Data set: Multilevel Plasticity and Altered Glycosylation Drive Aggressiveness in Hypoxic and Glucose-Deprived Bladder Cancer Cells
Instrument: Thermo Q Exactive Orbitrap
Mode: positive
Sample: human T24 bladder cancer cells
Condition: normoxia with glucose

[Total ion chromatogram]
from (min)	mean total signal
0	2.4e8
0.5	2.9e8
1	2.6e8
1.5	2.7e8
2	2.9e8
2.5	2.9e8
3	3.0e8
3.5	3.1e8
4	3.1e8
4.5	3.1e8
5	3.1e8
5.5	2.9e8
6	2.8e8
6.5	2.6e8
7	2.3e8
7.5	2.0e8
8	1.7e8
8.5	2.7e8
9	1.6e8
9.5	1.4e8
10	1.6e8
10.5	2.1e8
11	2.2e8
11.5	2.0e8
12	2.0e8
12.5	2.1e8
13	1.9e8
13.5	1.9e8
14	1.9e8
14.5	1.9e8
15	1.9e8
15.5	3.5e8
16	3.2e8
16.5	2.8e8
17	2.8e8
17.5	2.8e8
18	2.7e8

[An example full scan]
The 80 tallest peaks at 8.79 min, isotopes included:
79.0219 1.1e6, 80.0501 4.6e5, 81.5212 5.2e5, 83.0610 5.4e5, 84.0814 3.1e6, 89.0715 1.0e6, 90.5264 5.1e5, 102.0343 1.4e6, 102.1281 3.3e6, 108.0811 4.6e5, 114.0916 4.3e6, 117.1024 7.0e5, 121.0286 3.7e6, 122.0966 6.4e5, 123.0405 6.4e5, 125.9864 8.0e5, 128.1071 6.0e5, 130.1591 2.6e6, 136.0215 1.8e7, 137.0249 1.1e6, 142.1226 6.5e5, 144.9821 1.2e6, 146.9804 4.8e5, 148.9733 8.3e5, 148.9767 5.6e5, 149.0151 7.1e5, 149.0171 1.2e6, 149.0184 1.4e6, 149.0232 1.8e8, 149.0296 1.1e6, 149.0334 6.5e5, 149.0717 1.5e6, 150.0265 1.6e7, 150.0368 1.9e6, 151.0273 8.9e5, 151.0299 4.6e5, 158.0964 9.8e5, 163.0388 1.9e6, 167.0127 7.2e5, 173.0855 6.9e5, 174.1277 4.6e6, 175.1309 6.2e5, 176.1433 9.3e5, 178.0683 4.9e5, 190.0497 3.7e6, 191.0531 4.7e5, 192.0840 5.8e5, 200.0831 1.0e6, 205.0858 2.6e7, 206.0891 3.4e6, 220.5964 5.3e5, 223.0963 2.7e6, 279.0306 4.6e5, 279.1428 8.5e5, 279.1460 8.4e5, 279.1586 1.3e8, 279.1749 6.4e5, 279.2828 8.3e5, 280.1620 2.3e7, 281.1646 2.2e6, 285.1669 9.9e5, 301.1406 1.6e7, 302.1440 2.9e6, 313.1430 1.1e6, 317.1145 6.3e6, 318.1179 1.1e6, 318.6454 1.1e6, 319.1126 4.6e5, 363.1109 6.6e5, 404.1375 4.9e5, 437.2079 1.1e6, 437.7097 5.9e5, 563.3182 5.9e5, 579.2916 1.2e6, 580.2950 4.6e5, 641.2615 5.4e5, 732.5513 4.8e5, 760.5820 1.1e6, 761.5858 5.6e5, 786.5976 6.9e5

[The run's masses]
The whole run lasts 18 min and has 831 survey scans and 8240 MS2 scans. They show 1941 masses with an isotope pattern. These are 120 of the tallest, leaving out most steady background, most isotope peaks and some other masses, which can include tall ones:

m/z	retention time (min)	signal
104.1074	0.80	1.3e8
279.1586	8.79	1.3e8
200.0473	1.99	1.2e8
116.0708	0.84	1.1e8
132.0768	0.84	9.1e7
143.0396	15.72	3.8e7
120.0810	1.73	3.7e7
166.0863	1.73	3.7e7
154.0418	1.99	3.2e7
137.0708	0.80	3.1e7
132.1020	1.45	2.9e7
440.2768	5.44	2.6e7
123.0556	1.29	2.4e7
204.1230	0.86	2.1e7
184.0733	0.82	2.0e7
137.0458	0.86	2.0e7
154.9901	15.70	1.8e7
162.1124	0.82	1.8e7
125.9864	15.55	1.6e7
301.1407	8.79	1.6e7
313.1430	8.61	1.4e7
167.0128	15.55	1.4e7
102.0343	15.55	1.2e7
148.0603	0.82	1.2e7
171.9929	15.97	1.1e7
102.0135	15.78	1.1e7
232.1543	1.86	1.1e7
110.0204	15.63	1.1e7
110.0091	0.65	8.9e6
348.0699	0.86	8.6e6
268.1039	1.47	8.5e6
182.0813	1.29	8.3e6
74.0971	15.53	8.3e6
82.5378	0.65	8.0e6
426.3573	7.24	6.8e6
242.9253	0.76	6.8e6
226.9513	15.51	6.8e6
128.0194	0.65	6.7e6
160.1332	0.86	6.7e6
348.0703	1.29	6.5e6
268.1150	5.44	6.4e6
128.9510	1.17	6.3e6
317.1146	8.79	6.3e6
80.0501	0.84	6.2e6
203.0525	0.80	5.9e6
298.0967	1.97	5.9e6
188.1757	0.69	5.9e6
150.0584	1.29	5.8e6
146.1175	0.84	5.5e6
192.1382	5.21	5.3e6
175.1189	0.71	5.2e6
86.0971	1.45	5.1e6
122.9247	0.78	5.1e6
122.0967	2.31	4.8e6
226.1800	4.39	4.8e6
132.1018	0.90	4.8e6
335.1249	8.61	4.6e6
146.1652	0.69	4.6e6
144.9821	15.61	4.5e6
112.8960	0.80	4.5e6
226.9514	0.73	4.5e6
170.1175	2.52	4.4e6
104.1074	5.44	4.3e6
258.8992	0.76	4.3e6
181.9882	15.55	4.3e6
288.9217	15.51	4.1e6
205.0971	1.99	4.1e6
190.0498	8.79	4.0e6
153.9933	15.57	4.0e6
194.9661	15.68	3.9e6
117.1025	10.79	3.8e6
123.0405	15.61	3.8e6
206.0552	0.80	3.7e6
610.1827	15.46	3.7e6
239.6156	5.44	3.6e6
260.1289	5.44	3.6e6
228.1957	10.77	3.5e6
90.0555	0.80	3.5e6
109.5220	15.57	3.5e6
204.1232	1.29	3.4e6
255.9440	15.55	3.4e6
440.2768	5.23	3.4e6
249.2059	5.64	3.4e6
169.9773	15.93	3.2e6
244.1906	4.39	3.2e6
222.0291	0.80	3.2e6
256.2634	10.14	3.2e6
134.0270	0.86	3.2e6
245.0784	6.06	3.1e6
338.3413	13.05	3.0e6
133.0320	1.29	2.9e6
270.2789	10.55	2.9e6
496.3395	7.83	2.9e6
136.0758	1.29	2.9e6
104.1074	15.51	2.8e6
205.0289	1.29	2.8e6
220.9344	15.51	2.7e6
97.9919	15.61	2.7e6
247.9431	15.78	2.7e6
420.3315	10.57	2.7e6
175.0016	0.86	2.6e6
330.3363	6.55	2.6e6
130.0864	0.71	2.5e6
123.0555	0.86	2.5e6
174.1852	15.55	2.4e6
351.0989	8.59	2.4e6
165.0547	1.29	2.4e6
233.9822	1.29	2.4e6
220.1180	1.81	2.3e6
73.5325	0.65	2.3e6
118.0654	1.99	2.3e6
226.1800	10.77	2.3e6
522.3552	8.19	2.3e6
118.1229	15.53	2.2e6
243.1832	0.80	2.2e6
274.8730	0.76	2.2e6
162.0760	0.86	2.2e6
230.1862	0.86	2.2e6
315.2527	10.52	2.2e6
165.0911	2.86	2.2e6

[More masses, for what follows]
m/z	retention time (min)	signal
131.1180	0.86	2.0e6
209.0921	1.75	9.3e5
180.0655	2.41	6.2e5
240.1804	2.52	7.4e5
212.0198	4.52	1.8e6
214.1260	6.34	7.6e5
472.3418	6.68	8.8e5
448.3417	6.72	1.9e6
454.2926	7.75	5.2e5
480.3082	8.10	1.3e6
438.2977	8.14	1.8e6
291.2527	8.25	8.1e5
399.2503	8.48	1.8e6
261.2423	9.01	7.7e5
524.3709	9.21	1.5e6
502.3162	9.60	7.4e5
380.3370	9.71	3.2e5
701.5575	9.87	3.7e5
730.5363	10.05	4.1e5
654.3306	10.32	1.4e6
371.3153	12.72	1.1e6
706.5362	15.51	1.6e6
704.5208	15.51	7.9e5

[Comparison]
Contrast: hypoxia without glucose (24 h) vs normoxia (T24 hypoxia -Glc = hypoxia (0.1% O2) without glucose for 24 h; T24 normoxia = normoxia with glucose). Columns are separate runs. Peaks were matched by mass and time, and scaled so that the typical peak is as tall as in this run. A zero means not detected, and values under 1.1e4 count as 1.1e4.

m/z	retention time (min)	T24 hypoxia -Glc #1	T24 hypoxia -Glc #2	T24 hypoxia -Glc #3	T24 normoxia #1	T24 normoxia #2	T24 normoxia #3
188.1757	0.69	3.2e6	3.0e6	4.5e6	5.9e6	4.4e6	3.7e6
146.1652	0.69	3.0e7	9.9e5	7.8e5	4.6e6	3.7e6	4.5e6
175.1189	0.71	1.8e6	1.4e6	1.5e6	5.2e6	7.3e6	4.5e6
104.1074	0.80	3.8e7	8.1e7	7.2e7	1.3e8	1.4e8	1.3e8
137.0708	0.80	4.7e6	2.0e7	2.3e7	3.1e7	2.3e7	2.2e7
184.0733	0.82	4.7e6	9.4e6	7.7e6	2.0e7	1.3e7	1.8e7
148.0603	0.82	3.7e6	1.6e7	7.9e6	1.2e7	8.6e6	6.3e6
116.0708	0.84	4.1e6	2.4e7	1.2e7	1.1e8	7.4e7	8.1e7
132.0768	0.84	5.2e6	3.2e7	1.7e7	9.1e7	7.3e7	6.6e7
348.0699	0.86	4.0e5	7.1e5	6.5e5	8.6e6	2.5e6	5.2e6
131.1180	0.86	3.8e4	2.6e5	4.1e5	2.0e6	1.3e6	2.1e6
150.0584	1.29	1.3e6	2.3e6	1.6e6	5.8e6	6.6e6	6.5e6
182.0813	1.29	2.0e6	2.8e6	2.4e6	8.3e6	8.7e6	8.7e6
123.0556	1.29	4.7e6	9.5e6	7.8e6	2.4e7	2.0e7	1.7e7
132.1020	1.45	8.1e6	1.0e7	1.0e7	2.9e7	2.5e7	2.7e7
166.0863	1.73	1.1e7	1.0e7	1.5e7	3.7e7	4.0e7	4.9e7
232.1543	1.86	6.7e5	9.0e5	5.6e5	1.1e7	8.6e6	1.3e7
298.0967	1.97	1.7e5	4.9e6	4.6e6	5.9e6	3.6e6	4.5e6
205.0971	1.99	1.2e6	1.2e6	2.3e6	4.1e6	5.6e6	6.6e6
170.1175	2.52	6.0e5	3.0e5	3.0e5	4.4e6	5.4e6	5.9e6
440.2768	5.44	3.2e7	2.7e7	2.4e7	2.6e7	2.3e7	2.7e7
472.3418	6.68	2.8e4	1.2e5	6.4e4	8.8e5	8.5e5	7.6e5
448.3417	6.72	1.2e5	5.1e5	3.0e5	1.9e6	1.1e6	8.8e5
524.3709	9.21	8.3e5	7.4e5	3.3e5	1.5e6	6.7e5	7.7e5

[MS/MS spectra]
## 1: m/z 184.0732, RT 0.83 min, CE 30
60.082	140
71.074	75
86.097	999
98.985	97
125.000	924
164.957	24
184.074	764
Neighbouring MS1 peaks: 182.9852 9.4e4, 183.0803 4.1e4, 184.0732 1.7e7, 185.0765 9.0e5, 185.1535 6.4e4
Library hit: Phosphocholine; C5H15NO4P; [M]+; C[N+](C)(C)CCOP(=O)(O)O. Compound class: Organic nitrogen compounds > Organonitrogen compounds.
Peak formulas, by exact mass: m/z 184.074 precursor | m/z 125.000 C2H6O4P+ (loss of C3H9N) | m/z 98.985 H4O4P+ (loss of C5H11N) | m/z 86.097 C5H12N+ (loss of H3PO4) | m/z 60.082 C3H10N+ protonated trimethylamine

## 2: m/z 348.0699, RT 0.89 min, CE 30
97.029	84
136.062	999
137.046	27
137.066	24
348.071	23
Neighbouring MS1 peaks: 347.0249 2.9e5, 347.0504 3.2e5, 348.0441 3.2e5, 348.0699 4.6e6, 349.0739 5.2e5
[M+H]+ of C10H14N5O7P, probably adenosine 5'-monophosphate, Nc1ncnc2c1ncn2C1OC(COP(=O)(O)O)C(O)C1O. Class: Purine nucleotides.
Candidates for C10H14N5O7P [M+H]+, with the chance of each: adenosine 5'-monophosphate, Nc1ncnc2c1ncn2C1OC(COP(=O)(O)O)C(O)C1O: 79% | 2'-Adenylic acid, Nc1ncnc2c1ncn2C1OC(CO)C(O)C1OP(=O)(O)O: 5% | 3'-AMP, Nc1ncnc2c1ncn2C1OC(CO)C(OP(=O)(O)O)C1O: 4% | 7-(5-O-phosphono-ribofuranosyl)-7H-purin-2-amine, N=c1nc2ncn(C3OC(COP(=O)(O)O)C(O)C3O)c2c[nH]1: 3% | not listed: 9%
Peak formulas, by exact mass: m/z 348.071 precursor | m/z 97.029 C5H5O2+

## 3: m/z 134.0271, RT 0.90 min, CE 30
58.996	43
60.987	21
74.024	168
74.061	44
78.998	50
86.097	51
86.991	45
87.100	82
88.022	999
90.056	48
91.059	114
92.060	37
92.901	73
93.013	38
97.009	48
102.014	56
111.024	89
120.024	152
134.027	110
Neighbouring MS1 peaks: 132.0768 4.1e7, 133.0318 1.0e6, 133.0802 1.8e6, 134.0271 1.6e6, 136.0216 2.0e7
[M+H]+ of C4H7NO2S; best candidate, uncertain: Thiazolidine-4-carboxylic acid, O=C(O)C1CSCN1. Class: Carboxylic acids and derivatives.
Candidates for C4H7NO2S [M+H]+, with the chance of each: Thiazolidine-4-carboxylic acid, O=C(O)C1CSCN1: 65% | 2-amino-4-sulfanylidenebutanoic acid, NC(CC=S)C(=O)O: 6% | not listed: 29%
Peak formulas, by exact mass: m/z 134.027 precursor | m/z 90.056 C3H8NO2+ (loss of CS) | m/z 88.022 C3H6NS+ (loss of CH2O2) | m/z 86.991 C3H3OS+ (loss of CH5NO) | m/z 74.061 C3H8NO+ (loss of COS) | m/z 74.024 C2H4NO2+ (loss of C2H4S) | m/z 58.996 C2H3S+ (loss of C2H5NO2)

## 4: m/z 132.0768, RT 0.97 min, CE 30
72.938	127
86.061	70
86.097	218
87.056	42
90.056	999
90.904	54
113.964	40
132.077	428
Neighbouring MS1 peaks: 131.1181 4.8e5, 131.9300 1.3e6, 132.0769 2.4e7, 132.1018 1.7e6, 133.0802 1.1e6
[M+H]+ of C4H9N3O2, probably Creatine, CN(CC(=O)O)C(=N)N. Class: Carboxylic acids and derivatives.
Candidates for C4H9N3O2 [M+H]+, with the chance of each: Creatine, CN(CC(=O)O)C(=N)N: 87% | not listed: 13%
Peak formulas, by exact mass: m/z 132.077 precursor | m/z 90.056 C3H8NO2+ (loss of CH2N2) | m/z 87.056 C3H7N2O+ (loss of CH3NO)

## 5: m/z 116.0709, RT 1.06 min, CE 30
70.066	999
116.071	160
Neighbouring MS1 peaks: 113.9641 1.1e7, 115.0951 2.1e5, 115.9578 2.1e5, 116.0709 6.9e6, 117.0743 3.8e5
Proline, O=C(O)C1CCCN1; C5H9NO2, [M+H]+. No standard was run. Class: Carboxylic acids and derivatives.
Candidates for C5H9NO2 [M+H]+, with the chance of each: Proline, O=C(O)C1CCCN1: 91% | not listed: 9%
Peak formulas, by exact mass: m/z 116.071 precursor | m/z 70.066 C4H8N+ pyrrolinium (proline/pyrrolidine immonium)

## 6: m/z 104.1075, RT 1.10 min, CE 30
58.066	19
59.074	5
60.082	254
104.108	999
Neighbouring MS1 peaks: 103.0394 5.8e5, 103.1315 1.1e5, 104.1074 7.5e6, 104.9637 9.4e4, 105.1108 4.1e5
Choline, C[N+](C)(C)CCO; C5H14NO, [M]+. No standard was run. Class: Organonitrogen compounds.
Candidates for C5H14NO [M]+, with the chance of each: Choline, C[N+](C)(C)CCO: 93% | not listed: 7%
Peak formulas, by exact mass: m/z 104.108 precursor | m/z 60.082 C3H10N+ protonated trimethylamine | m/z 58.066 C3H8N+ dimethyliminium

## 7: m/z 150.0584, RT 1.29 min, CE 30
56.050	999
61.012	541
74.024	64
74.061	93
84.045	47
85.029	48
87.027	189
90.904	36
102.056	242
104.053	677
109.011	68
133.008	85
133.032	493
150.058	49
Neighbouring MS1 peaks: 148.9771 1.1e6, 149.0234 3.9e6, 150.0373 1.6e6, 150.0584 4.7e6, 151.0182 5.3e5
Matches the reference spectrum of Methionine. Formula C5H11NO2S, ion [M+H]+, structure CSCCC(N)C(=O)O. Regioisomers cannot be ruled out by MS2. Class: Organic acids and derivatives > Carboxylic acids and derivatives.
Peak formulas, by exact mass: m/z 150.058 precursor | m/z 133.032 C5H9O2S+ (loss of NH3) | m/z 104.053 C4H10NS+ (loss of CH2O2) | m/z 102.056 C4H8NO2+ (loss of CH4S) | m/z 87.027 C4H7S+ (loss of CH5NO2) | m/z 85.029 C4H5O2+ | m/z 84.045 C4H6NO+ | m/z 74.061 C3H8NO+ (loss of C2H4OS) | m/z 74.024 C2H4NO2+ (loss of C3H8S) | m/z 61.012 C2H5S+ (loss of C3H7NO2) | m/z 56.050 C3H6N+ (loss of C2H6O2S)

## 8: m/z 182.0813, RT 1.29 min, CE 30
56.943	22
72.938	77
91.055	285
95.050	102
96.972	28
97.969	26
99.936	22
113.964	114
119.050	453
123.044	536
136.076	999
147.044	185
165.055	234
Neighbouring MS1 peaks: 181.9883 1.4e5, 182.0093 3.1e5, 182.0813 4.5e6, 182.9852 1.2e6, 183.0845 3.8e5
[M+H]+, C9H11NO3, c1cc(CC(N)C(=O)O)ccc1O, Tyrosine [level 2]. Belongs to Organic acids and derivatives > Carboxylic acids and derivatives.
Peak formulas, by exact mass: m/z 165.055 C9H9O3+ (loss of NH3) | m/z 147.044 C9H7O2+ (loss of H2O + NH3) | m/z 136.076 C8H10NO+ (loss of CH2O2) | m/z 123.044 C7H7O2+ (loss of C2H5NO) | m/z 119.050 C8H7O+ (loss of CH5NO2) | m/z 95.050 C6H7O+ (loss of C3H5NO2) | m/z 91.055 C7H7+ (loss of C2H5NO3)

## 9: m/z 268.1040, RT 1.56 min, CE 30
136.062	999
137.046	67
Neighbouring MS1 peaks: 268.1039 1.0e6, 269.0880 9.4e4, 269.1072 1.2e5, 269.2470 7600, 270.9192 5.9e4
Adenosine, Nc1ncnc2c1ncn2C1OC(CO)C(O)C1O; C10H13N5O4, [M+H]+. No standard was run. Class: Purine nucleosides.
Candidates for C10H13N5O4 [M+H]+, with the chance of each: Adenosine, Nc1ncnc2c1ncn2C1OC(CO)C(O)C1O: 92% | not listed: 8%
Peak formulas, by exact mass: m/z 137.046 C5H5N4O+ (loss of C5H9NO3) | m/z 136.062 C5H6N5+ protonated adenine

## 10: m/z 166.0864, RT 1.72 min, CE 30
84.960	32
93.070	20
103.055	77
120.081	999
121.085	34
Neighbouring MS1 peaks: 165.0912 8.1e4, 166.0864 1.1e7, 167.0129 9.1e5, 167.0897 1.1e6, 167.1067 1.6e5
[M+H]+, C9H11NO2, NC(Cc1ccccc1)C(=O)O, Phenylalanine [level 2] Stereochemistry is not determined. Belongs to Organic acids and derivatives / Carboxylic acids and derivatives.
Peak formulas, by exact mass: m/z 120.081 C8H10N+ (loss of CH2O2) | m/z 103.055 C8H7+ (loss of CH5NO2) | m/z 93.070 C7H9+ (loss of C2H3NO2)

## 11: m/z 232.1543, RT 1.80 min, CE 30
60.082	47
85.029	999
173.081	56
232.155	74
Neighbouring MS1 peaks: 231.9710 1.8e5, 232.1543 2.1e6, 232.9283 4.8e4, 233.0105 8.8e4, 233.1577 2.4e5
Fragments are those of a acylcarnitine. Mass fits CAR 4:0, C11H21NO4, as [M+H]+.
Peak formulas, by exact mass: m/z 232.155 precursor | m/z 173.081 C8H13O4+ (loss of C3H9N) | m/z 85.029 C4H5O2+ (loss of C7H17NO2) | m/z 60.082 C3H10N+ (loss of C8H12O4)

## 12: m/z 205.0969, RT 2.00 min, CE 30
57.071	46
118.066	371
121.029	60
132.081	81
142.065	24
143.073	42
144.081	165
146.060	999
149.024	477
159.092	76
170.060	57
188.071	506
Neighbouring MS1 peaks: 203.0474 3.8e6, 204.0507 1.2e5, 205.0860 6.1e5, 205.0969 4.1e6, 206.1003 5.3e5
Neutral formula C11H12N2O2 ([M+H]+); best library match Tryptophan, SMILES NC(Cc1c[nH]c2ccccc12)C(=O)O. Compound class: Indoles and derivatives.
Peak formulas, by exact mass: m/z 188.071 C11H10NO2+ (loss of NH3) | m/z 170.060 C11H8NO+ (loss of H2O + NH3) | m/z 159.092 C10H11N2+ tryptophan immonium | m/z 146.060 C9H8NO+ (loss of C2H5NO) | m/z 144.081 C10H10N+ (loss of CH3NO2) | m/z 142.065 C10H8N+ (loss of CH5NO2) | m/z 132.081 C9H10N+ (loss of C2H3NO2) | m/z 121.029 C7H5O2+ (loss of C4H8N2) | m/z 118.066 C8H8N+ (loss of C3H5NO2) | m/z 57.071 C4H9+ (loss of C7H4N2O2)

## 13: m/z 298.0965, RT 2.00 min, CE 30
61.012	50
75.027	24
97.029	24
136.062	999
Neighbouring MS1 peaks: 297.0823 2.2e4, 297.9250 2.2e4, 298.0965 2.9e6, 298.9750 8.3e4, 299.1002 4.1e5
5'-methylthioadenosine, CSCC1OC(n2cnc3c(N)ncnc32)C(O)C1O; C11H15N5O3S, [M+H]+. No standard was run. Class: 5'-deoxyribonucleosides.
Candidates for C11H15N5O3S [M+H]+, with the chance of each: 5'-methylthioadenosine, CSCC1OC(n2cnc3c(N)ncnc32)C(O)C1O: 96% | not listed: 4%
Peak formulas, by exact mass: m/z 136.062 C5H6N5+ protonated adenine | m/z 61.012 C2H5S+

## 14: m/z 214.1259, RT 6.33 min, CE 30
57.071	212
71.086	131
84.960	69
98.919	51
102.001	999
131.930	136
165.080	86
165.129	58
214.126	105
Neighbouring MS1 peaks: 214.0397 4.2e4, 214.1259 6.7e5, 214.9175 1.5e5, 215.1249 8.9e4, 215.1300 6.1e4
Octhilinone, CCCCCCCCn1sccc1=O; C11H19NOS, [M+H]+. No standard was run.
Candidates for C11H19NOS [M+H]+, with the chance of each: Octhilinone, CCCCCCCCn1sccc1=O: 94% | not listed: 6%
Peak formulas, by exact mass: m/z 214.126 precursor | m/z 165.129 C11H17O+ (loss of H3NS) | m/z 102.001 C3H4NOS+ (loss of C8H16) | m/z 71.086 C5H11+ (loss of C6H9NOS) | m/z 57.071 C4H9+ (loss of C7H11NOS)

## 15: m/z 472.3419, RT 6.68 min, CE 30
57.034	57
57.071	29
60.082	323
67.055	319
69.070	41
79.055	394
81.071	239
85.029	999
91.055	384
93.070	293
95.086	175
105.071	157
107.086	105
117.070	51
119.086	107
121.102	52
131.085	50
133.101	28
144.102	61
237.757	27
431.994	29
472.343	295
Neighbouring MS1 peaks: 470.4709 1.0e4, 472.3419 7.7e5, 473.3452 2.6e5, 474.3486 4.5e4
[M]+ of C29H46NO4. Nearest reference: CAR 22:6; the fit is partial. Class: acylcarnitine.
Peak formulas, by exact mass: m/z 472.343 precursor | m/z 144.102 C7H14NO2+ | m/z 131.085 C10H11+ | m/z 117.070 C9H9+ | m/z 107.086 C8H11+ | m/z 95.086 C7H11+ | m/z 93.070 C7H9+ | m/z 91.055 C7H7+ | m/z 85.029 C4H5O2+ | m/z 81.071 C6H9+ | m/z 79.055 C6H7+

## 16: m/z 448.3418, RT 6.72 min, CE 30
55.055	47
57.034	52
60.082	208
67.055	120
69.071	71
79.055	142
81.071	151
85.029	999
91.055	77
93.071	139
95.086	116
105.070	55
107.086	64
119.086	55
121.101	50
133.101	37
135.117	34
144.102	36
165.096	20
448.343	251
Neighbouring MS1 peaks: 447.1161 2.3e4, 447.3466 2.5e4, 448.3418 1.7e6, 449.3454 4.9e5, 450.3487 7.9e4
[M+H]+ of CAR 20:4, C27H45NO4; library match, given at the level the spectrum supports. Double-bond position and branching are not determined. Compound class: acylcarnitine.
Peak formulas, by exact mass: m/z 448.343 precursor | m/z 144.102 C7H14NO2+ | m/z 133.101 C10H13+ | m/z 121.101 C9H13+ | m/z 119.086 C9H11+ | m/z 107.086 C8H11+ | m/z 105.070 C8H9+ | m/z 95.086 C7H11+ | m/z 93.071 C7H9+ | m/z 91.055 C7H7+ | m/z 85.029 C4H5O2+ | m/z 81.071 C6H9+ | m/z 79.055 C6H7+ | m/z 69.071 C5H9+ | m/z 67.055 C5H7+ | m/z 60.082 C3H10N+ | m/z 57.034 C3H5O+ | m/z 55.055 C4H7+

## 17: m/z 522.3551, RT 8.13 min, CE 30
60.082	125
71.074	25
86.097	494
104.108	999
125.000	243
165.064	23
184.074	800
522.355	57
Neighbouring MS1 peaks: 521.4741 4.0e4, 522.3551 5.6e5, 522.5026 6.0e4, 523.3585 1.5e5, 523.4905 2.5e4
Fragments are those of a lysophosphatidylcholine. Mass fits LPC 18:1, C26H52NO7P, as [M+H]+. The chain is known only by its carbons and double bonds.
Peak formulas, by exact mass: m/z 522.355 precursor | m/z 184.074 C5H15NO4P+ | m/z 125.000 C2H6O4P+ | m/z 104.108 C5H14NO+ | m/z 86.097 C5H12N+ | m/z 60.082 C3H10N+

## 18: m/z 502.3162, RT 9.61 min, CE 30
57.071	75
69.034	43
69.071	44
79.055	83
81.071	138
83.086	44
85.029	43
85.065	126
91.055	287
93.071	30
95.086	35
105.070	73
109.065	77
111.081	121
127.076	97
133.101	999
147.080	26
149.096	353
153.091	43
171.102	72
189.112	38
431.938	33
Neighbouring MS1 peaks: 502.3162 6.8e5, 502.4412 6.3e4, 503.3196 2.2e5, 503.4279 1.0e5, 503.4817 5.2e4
[M+NH4]+ of C29H40O6; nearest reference CCCc1ccc(C2OC(C(O)CO)C3OC(c4ccc(CCC)cc4)OC(CCC)C3O2)cc1, or a close isomer. Class: Benzene and substituted derivatives.
Peak formulas, by exact mass: m/z 189.112 C9H17O4+ | m/z 171.102 C9H15O3+ | m/z 153.091 C9H13O2+ | m/z 149.096 C10H13O+ | m/z 147.080 C10H11O+ | m/z 133.101 C10H13+ | m/z 109.065 C7H9O+ | m/z 105.070 C8H9+ | m/z 91.055 C7H7+ | m/z 85.065 C5H9O+ | m/z 79.055 C6H7+

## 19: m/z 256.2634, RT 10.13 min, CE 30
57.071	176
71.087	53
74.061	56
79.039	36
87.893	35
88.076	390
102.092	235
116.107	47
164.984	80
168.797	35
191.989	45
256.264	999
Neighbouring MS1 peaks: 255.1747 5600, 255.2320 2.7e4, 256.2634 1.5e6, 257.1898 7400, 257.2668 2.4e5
[M+H]+ of C16H33NO; probably Palmitamide, CCCCCCCCCCCCCCCC(N)=O or a near isomer. Class: Fatty Acyls.
Peak formulas, by exact mass: m/z 256.264 precursor | m/z 116.107 C6H14NO+ (loss of C10H20) | m/z 102.092 C5H12NO+ (loss of C11H22) | m/z 88.076 C4H10NO+ (loss of C12H24) | m/z 74.061 C3H8NO+ (loss of C13H26) | m/z 71.087 C5H11+ (loss of C11H23NO) | m/z 57.071 C4H9+ (loss of C12H25NO)

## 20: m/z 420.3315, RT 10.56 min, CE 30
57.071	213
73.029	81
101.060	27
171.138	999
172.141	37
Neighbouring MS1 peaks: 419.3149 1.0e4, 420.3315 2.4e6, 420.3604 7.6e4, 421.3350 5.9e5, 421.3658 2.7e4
[M+NH4]+ of C22H42O6, probably Triethylene glycol bis(2-ethylhexanoate), CCCCC(CC)C(=O)OCCOCCOCCOC(=O)C(CC)CCCC.
Candidates for C22H42O6 [M+NH4]+, with the chance of each: Triethylene glycol bis(2-ethylhexanoate), CCCCC(CC)C(=O)OCCOCCOCCOC(=O)C(CC)CCCC: 86% | not listed: 14%
Peak formulas, by exact mass: m/z 171.138 C10H19O2+ | m/z 73.029 C3H5O2+ | m/z 57.071 C4H9+

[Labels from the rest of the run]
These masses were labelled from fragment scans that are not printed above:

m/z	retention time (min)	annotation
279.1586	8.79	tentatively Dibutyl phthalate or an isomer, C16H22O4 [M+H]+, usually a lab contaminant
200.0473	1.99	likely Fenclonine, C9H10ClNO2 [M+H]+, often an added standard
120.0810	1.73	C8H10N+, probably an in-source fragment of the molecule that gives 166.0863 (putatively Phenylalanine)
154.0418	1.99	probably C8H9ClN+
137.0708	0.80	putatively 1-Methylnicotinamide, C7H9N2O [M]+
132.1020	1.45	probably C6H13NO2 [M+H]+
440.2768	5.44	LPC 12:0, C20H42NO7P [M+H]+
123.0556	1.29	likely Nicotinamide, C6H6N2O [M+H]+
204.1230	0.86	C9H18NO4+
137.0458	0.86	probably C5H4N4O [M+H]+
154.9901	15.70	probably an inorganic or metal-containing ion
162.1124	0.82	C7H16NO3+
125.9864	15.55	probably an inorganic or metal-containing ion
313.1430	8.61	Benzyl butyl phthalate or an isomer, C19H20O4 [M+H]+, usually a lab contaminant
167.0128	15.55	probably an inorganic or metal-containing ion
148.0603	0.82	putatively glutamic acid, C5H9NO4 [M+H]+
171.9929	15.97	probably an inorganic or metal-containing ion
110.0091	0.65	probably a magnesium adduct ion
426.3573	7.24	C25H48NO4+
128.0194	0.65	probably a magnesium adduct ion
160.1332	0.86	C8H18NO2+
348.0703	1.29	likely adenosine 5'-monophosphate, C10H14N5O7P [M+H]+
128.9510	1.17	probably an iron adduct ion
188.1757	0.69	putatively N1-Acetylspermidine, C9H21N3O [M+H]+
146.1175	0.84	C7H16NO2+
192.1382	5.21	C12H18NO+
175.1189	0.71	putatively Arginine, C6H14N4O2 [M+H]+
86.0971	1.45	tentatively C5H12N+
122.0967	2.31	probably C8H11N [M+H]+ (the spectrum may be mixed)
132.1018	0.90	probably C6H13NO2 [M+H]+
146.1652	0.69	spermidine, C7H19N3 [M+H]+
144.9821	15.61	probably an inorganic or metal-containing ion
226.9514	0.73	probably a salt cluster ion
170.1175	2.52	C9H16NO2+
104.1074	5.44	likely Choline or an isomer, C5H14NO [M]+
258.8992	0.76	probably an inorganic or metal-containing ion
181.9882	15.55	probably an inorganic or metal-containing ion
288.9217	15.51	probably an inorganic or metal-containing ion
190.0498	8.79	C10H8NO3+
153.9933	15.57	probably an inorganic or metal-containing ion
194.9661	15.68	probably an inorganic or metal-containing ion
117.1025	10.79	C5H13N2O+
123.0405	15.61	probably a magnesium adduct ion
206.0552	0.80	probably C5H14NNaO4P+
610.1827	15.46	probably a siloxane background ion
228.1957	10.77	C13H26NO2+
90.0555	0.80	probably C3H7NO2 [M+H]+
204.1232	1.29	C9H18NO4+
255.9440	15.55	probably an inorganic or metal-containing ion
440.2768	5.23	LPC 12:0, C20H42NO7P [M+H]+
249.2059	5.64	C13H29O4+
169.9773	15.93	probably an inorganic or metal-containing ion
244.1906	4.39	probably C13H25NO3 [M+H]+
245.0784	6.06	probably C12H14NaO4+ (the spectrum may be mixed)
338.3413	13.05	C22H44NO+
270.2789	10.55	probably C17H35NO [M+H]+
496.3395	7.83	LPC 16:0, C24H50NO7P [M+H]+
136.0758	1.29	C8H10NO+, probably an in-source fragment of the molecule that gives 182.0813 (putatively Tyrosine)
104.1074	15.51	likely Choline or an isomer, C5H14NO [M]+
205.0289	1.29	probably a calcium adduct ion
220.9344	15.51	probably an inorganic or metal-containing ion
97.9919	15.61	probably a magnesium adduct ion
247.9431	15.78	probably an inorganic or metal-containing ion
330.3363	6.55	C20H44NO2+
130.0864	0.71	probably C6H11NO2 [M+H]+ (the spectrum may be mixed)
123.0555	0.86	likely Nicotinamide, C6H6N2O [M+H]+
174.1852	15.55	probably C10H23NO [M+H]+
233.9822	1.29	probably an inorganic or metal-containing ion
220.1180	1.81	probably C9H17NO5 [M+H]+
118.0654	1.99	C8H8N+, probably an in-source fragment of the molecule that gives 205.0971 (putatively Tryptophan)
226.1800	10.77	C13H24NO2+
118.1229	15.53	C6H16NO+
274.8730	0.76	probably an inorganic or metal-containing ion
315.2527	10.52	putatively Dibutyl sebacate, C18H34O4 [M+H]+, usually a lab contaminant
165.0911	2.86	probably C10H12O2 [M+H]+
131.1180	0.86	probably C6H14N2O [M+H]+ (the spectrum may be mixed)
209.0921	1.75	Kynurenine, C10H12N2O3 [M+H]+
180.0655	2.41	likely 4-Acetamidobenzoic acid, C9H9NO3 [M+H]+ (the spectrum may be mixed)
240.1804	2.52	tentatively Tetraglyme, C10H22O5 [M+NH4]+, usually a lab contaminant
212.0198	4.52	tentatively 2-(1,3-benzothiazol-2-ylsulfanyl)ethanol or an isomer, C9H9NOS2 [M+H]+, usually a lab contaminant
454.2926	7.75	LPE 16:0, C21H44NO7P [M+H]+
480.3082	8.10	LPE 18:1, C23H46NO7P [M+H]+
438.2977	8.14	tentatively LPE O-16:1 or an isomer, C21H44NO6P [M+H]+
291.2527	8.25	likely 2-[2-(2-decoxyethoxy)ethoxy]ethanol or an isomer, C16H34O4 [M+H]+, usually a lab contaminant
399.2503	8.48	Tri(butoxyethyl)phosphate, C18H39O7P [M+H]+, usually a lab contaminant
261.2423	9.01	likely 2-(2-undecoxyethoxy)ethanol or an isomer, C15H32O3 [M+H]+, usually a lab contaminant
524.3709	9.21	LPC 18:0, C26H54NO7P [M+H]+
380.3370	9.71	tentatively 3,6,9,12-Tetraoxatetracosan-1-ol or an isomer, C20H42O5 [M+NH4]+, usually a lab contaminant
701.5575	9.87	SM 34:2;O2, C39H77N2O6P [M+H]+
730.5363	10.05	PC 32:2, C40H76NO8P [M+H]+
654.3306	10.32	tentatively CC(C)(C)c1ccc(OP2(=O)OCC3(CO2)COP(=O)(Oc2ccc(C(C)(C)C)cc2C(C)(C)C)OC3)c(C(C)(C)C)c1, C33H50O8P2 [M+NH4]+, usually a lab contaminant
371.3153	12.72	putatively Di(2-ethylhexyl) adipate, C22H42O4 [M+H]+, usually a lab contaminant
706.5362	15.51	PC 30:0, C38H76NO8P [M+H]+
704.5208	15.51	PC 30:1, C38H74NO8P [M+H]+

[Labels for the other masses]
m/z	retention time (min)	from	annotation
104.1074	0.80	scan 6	Choline, C5H14NO [M]+
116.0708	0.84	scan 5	Proline, C5H9NO2 [M+H]+
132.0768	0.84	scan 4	likely Creatine, C4H9N3O2 [M+H]+
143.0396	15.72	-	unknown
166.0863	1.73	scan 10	putatively Phenylalanine, C9H11NO2 [M+H]+
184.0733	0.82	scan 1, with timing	putatively Phosphocholine, C5H15NO4P [M]+, though it may just be [M+H]+ of the molecule that gives 206.0552 (C5H14NO4P)
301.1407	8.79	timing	probably [M+Na]+ of the molecule that gives 279.1586 (tentatively Dibutyl phthalate or an isomer), usually a lab contaminant
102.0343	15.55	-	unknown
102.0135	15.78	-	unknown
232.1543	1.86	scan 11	CAR 4:0, C11H21NO4 [M+H]+
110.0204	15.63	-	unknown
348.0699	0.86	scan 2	likely adenosine 5'-monophosphate, C10H14N5O7P [M+H]+
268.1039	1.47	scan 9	Adenosine, C10H13N5O4 [M+H]+
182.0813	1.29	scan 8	putatively Tyrosine, C9H11NO3 [M+H]+
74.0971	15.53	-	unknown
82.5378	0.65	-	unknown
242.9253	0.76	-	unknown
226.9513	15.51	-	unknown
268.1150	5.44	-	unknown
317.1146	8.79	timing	probably [M+K]+ of the molecule that gives 279.1586 (tentatively Dibutyl phthalate or an isomer), usually a lab contaminant
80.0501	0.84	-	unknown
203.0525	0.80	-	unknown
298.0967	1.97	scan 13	5'-methylthioadenosine, C11H15N5O3S [M+H]+
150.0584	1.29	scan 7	putatively Methionine, C5H11NO2S [M+H]+
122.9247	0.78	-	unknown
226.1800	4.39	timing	probably [M+H-H2O]+ of the molecule that gives 244.1906 (C13H25NO3)
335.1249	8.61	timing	probably [M+Na]+ of the molecule that gives 313.1430 (Benzyl butyl phthalate or an isomer), usually a lab contaminant
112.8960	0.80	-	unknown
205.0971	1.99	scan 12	putatively Tryptophan, C11H12N2O2 [M+H]+
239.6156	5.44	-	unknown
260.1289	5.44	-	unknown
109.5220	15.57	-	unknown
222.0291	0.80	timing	probably [M+K]+ of the molecule that gives 206.0552 (C5H14NO4P)
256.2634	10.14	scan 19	likely Palmitamide or an isomer, C16H33NO [M+H]+, usually a lab contaminant
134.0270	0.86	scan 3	tentatively Thiazolidine-4-carboxylic acid, C4H7NO2S [M+H]+
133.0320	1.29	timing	probably [M+H-NH3]+ of the molecule that gives 150.0584 (putatively Methionine)
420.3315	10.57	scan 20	likely Triethylene glycol bis(2-ethylhexanoate), C22H42O6 [M+NH4]+, usually a lab contaminant
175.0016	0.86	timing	probably [M+K]+ of the molecule that gives 137.0458 (C5H4N4O)
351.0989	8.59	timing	probably [M+K]+ of the molecule that gives 313.1430 (Benzyl butyl phthalate or an isomer), usually a lab contaminant
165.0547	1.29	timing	probably [M+H-NH3]+ of the molecule that gives 182.0813 (putatively Tyrosine)
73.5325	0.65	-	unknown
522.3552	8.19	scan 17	LPC 18:1, C26H52NO7P [M+H]+
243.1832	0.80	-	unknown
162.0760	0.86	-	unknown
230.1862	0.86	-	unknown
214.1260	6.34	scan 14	Octhilinone, C11H19NOS [M+H]+, usually a lab contaminant
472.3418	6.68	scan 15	tentatively CAR 22:6 or an isomer, C29H46NO4 [M]+
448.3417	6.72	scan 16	putatively CAR 20:4, C27H45NO4 [M+H]+
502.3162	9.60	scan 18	tentatively CCCc1ccc(C2OC(C(O)CO)C3OC(c4ccc(CCC)cc4)OC(CCC)C3O2)cc1 or an isomer, C29H40O6 [M+NH4]+

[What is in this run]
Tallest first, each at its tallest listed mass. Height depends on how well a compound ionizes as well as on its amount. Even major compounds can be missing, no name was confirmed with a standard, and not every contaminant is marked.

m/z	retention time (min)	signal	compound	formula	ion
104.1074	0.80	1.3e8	Choline	C5H14NO	[M]+
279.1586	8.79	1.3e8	tentatively Dibutyl phthalate or an isomer, usually a lab contaminant	C16H22O4	[M+H]+
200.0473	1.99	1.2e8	likely Fenclonine, often an added standard	C9H10ClNO2	[M+H]+
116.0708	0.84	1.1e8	Proline	C5H9NO2	[M+H]+
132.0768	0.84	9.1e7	likely Creatine	C4H9N3O2	[M+H]+
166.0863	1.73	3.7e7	putatively Phenylalanine	C9H11NO2	[M+H]+
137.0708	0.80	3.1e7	putatively 1-Methylnicotinamide	C7H9N2O	[M]+
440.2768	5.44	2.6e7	LPC 12:0	C20H42NO7P	[M+H]+
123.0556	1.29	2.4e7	likely Nicotinamide	C6H6N2O	[M+H]+
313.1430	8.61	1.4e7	Benzyl butyl phthalate or an isomer, usually a lab contaminant	C19H20O4	[M+H]+
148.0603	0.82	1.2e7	putatively glutamic acid	C5H9NO4	[M+H]+
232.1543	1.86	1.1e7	CAR 4:0	C11H21NO4	[M+H]+
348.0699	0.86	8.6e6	likely adenosine 5'-monophosphate	C10H14N5O7P	[M+H]+
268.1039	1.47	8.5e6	Adenosine	C10H13N5O4	[M+H]+
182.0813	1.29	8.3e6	putatively Tyrosine	C9H11NO3	[M+H]+
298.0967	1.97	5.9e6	5'-methylthioadenosine	C11H15N5O3S	[M+H]+
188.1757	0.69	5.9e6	putatively N1-Acetylspermidine	C9H21N3O	[M+H]+
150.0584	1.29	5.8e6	putatively Methionine	C5H11NO2S	[M+H]+
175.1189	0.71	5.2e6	putatively Arginine	C6H14N4O2	[M+H]+
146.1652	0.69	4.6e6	spermidine	C7H19N3	[M+H]+
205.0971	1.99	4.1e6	putatively Tryptophan	C11H12N2O2	[M+H]+
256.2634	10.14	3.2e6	likely Palmitamide or an isomer, usually a lab contaminant	C16H33NO	[M+H]+
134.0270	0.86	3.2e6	tentatively Thiazolidine-4-carboxylic acid	C4H7NO2S	[M+H]+
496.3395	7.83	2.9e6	LPC 16:0	C24H50NO7P	[M+H]+
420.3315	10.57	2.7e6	likely Triethylene glycol bis(2-ethylhexanoate), usually a lab contaminant	C22H42O6	[M+NH4]+
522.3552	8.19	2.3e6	LPC 18:1	C26H52NO7P	[M+H]+
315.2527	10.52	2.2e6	putatively Dibutyl sebacate, usually a lab contaminant	C18H34O4	[M+H]+
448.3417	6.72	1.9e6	putatively CAR 20:4	C27H45NO4	[M+H]+
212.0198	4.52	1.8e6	tentatively 2-(1,3-benzothiazol-2-ylsulfanyl)ethanol or an isomer, usually a lab contaminant	C9H9NOS2	[M+H]+
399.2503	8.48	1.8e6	Tri(butoxyethyl)phosphate, usually a lab contaminant	C18H39O7P	[M+H]+
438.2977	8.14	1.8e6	tentatively LPE O-16:1 or an isomer	C21H44NO6P	[M+H]+
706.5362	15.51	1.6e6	PC 30:0	C38H76NO8P	[M+H]+
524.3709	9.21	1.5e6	LPC 18:0	C26H54NO7P	[M+H]+
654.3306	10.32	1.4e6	tentatively CC(C)(C)c1ccc(OP2(=O)OCC3(CO2)COP(=O)(Oc2ccc(C(C)(C)C)cc2C(C)(C)C)OC3)c(C(C)(C)C)c1, usually a lab contaminant	C33H50O8P2	[M+NH4]+
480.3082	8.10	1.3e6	LPE 18:1	C23H46NO7P	[M+H]+
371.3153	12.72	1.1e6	putatively Di(2-ethylhexyl) adipate, usually a lab contaminant	C22H42O4	[M+H]+
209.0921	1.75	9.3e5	Kynurenine	C10H12N2O3	[M+H]+
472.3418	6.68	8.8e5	tentatively CAR 22:6 or an isomer	C29H46NO4	[M]+
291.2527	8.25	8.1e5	likely 2-[2-(2-decoxyethoxy)ethoxy]ethanol or an isomer, usually a lab contaminant	C16H34O4	[M+H]+
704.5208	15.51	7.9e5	PC 30:1	C38H74NO8P	[M+H]+
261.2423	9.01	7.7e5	likely 2-(2-undecoxyethoxy)ethanol or an isomer, usually a lab contaminant	C15H32O3	[M+H]+
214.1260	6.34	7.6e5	Octhilinone, usually a lab contaminant	C11H19NOS	[M+H]+
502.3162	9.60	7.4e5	tentatively CCCc1ccc(C2OC(C(O)CO)C3OC(c4ccc(CCC)cc4)OC(CCC)C3O2)cc1 or an isomer	C29H40O6	[M+NH4]+
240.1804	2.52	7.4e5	tentatively Tetraglyme, usually a lab contaminant	C10H22O5	[M+NH4]+
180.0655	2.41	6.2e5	likely 4-Acetamidobenzoic acid (the spectrum may be mixed)	C9H9NO3	[M+H]+
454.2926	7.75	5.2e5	LPE 16:0	C21H44NO7P	[M+H]+
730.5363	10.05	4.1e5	PC 32:2	C40H76NO8P	[M+H]+
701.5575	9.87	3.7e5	SM 34:2;O2	C39H77N2O6P	[M+H]+
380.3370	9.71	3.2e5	tentatively 3,6,9,12-Tetraoxatetracosan-1-ol or an isomer, usually a lab contaminant	C20H42O5	[M+NH4]+

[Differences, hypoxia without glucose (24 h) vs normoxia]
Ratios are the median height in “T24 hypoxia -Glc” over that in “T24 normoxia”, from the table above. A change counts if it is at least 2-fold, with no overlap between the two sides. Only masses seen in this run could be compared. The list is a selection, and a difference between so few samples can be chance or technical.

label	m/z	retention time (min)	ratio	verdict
LPC 12:0, C20H42NO7P [M+H]+	440.2768	5.44	1	no clear difference
5'-methylthioadenosine, C11H15N5O3S [M+H]+	298.0967	1.97	1	no clear difference
LPC 18:0, C26H54NO7P [M+H]+	524.3709	9.21	0.96	no clear difference
putatively glutamic acid, C5H9NO4 [M+H]+	148.0603	0.82	0.92	no clear difference
putatively 1-Methylnicotinamide, C7H9N2O [M]+	137.0708	0.80	0.87	no clear difference
putatively N1-Acetylspermidine, C9H21N3O [M+H]+	188.1757	0.69	0.73	no clear difference
Choline, C5H14NO [M]+	104.1074	0.80	0.55	no clear difference
putatively Phosphocholine, C5H15NO4P [M]+, though it may just be [M+H]+ of the molecule that gives 206.0552 (C5H14NO4P)	184.0733	0.82	0.43	down in T24 hypoxia -Glc
likely Nicotinamide, C6H6N2O [M+H]+	123.0556	1.29	0.39	down in T24 hypoxia -Glc
probably C6H13NO2 [M+H]+	132.1020	1.45	0.37	down in T24 hypoxia -Glc
putatively Arginine, C6H14N4O2 [M+H]+	175.1189	0.71	0.29	down in T24 hypoxia -Glc
putatively Tyrosine, C9H11NO3 [M+H]+	182.0813	1.29	0.28	down in T24 hypoxia -Glc
putatively Phenylalanine, C9H11NO2 [M+H]+	166.0863	1.73	0.28	down in T24 hypoxia -Glc
putatively CAR 20:4, C27H45NO4 [M+H]+	448.3417	6.72	0.27	down in T24 hypoxia -Glc
putatively Methionine, C5H11NO2S [M+H]+	150.0584	1.29	0.246	down in T24 hypoxia -Glc
likely Creatine, C4H9N3O2 [M+H]+	132.0768	0.84	0.23	down in T24 hypoxia -Glc
spermidine, C7H19N3 [M+H]+	146.1652	0.69	0.22	no clear difference
putatively Tryptophan, C11H12N2O2 [M+H]+	205.0971	1.99	0.21	down in T24 hypoxia -Glc
Proline, C5H9NO2 [M+H]+	116.0708	0.84	0.15	down in T24 hypoxia -Glc
probably C6H14N2O [M+H]+ (the spectrum may be mixed)	131.1180	0.86	0.13	down in T24 hypoxia -Glc
likely adenosine 5'-monophosphate, C10H14N5O7P [M+H]+	348.0699	0.86	0.12	down in T24 hypoxia -Glc
tentatively CAR 22:6 or an isomer, C29H46NO4 [M]+	472.3418	6.68	0.075	down in T24 hypoxia -Glc
CAR 4:0, C11H21NO4 [M+H]+	232.1543	1.86	0.061	down in T24 hypoxia -Glc
C9H16NO2+	170.1175	2.52	0.056	down in T24 hypoxia -Glc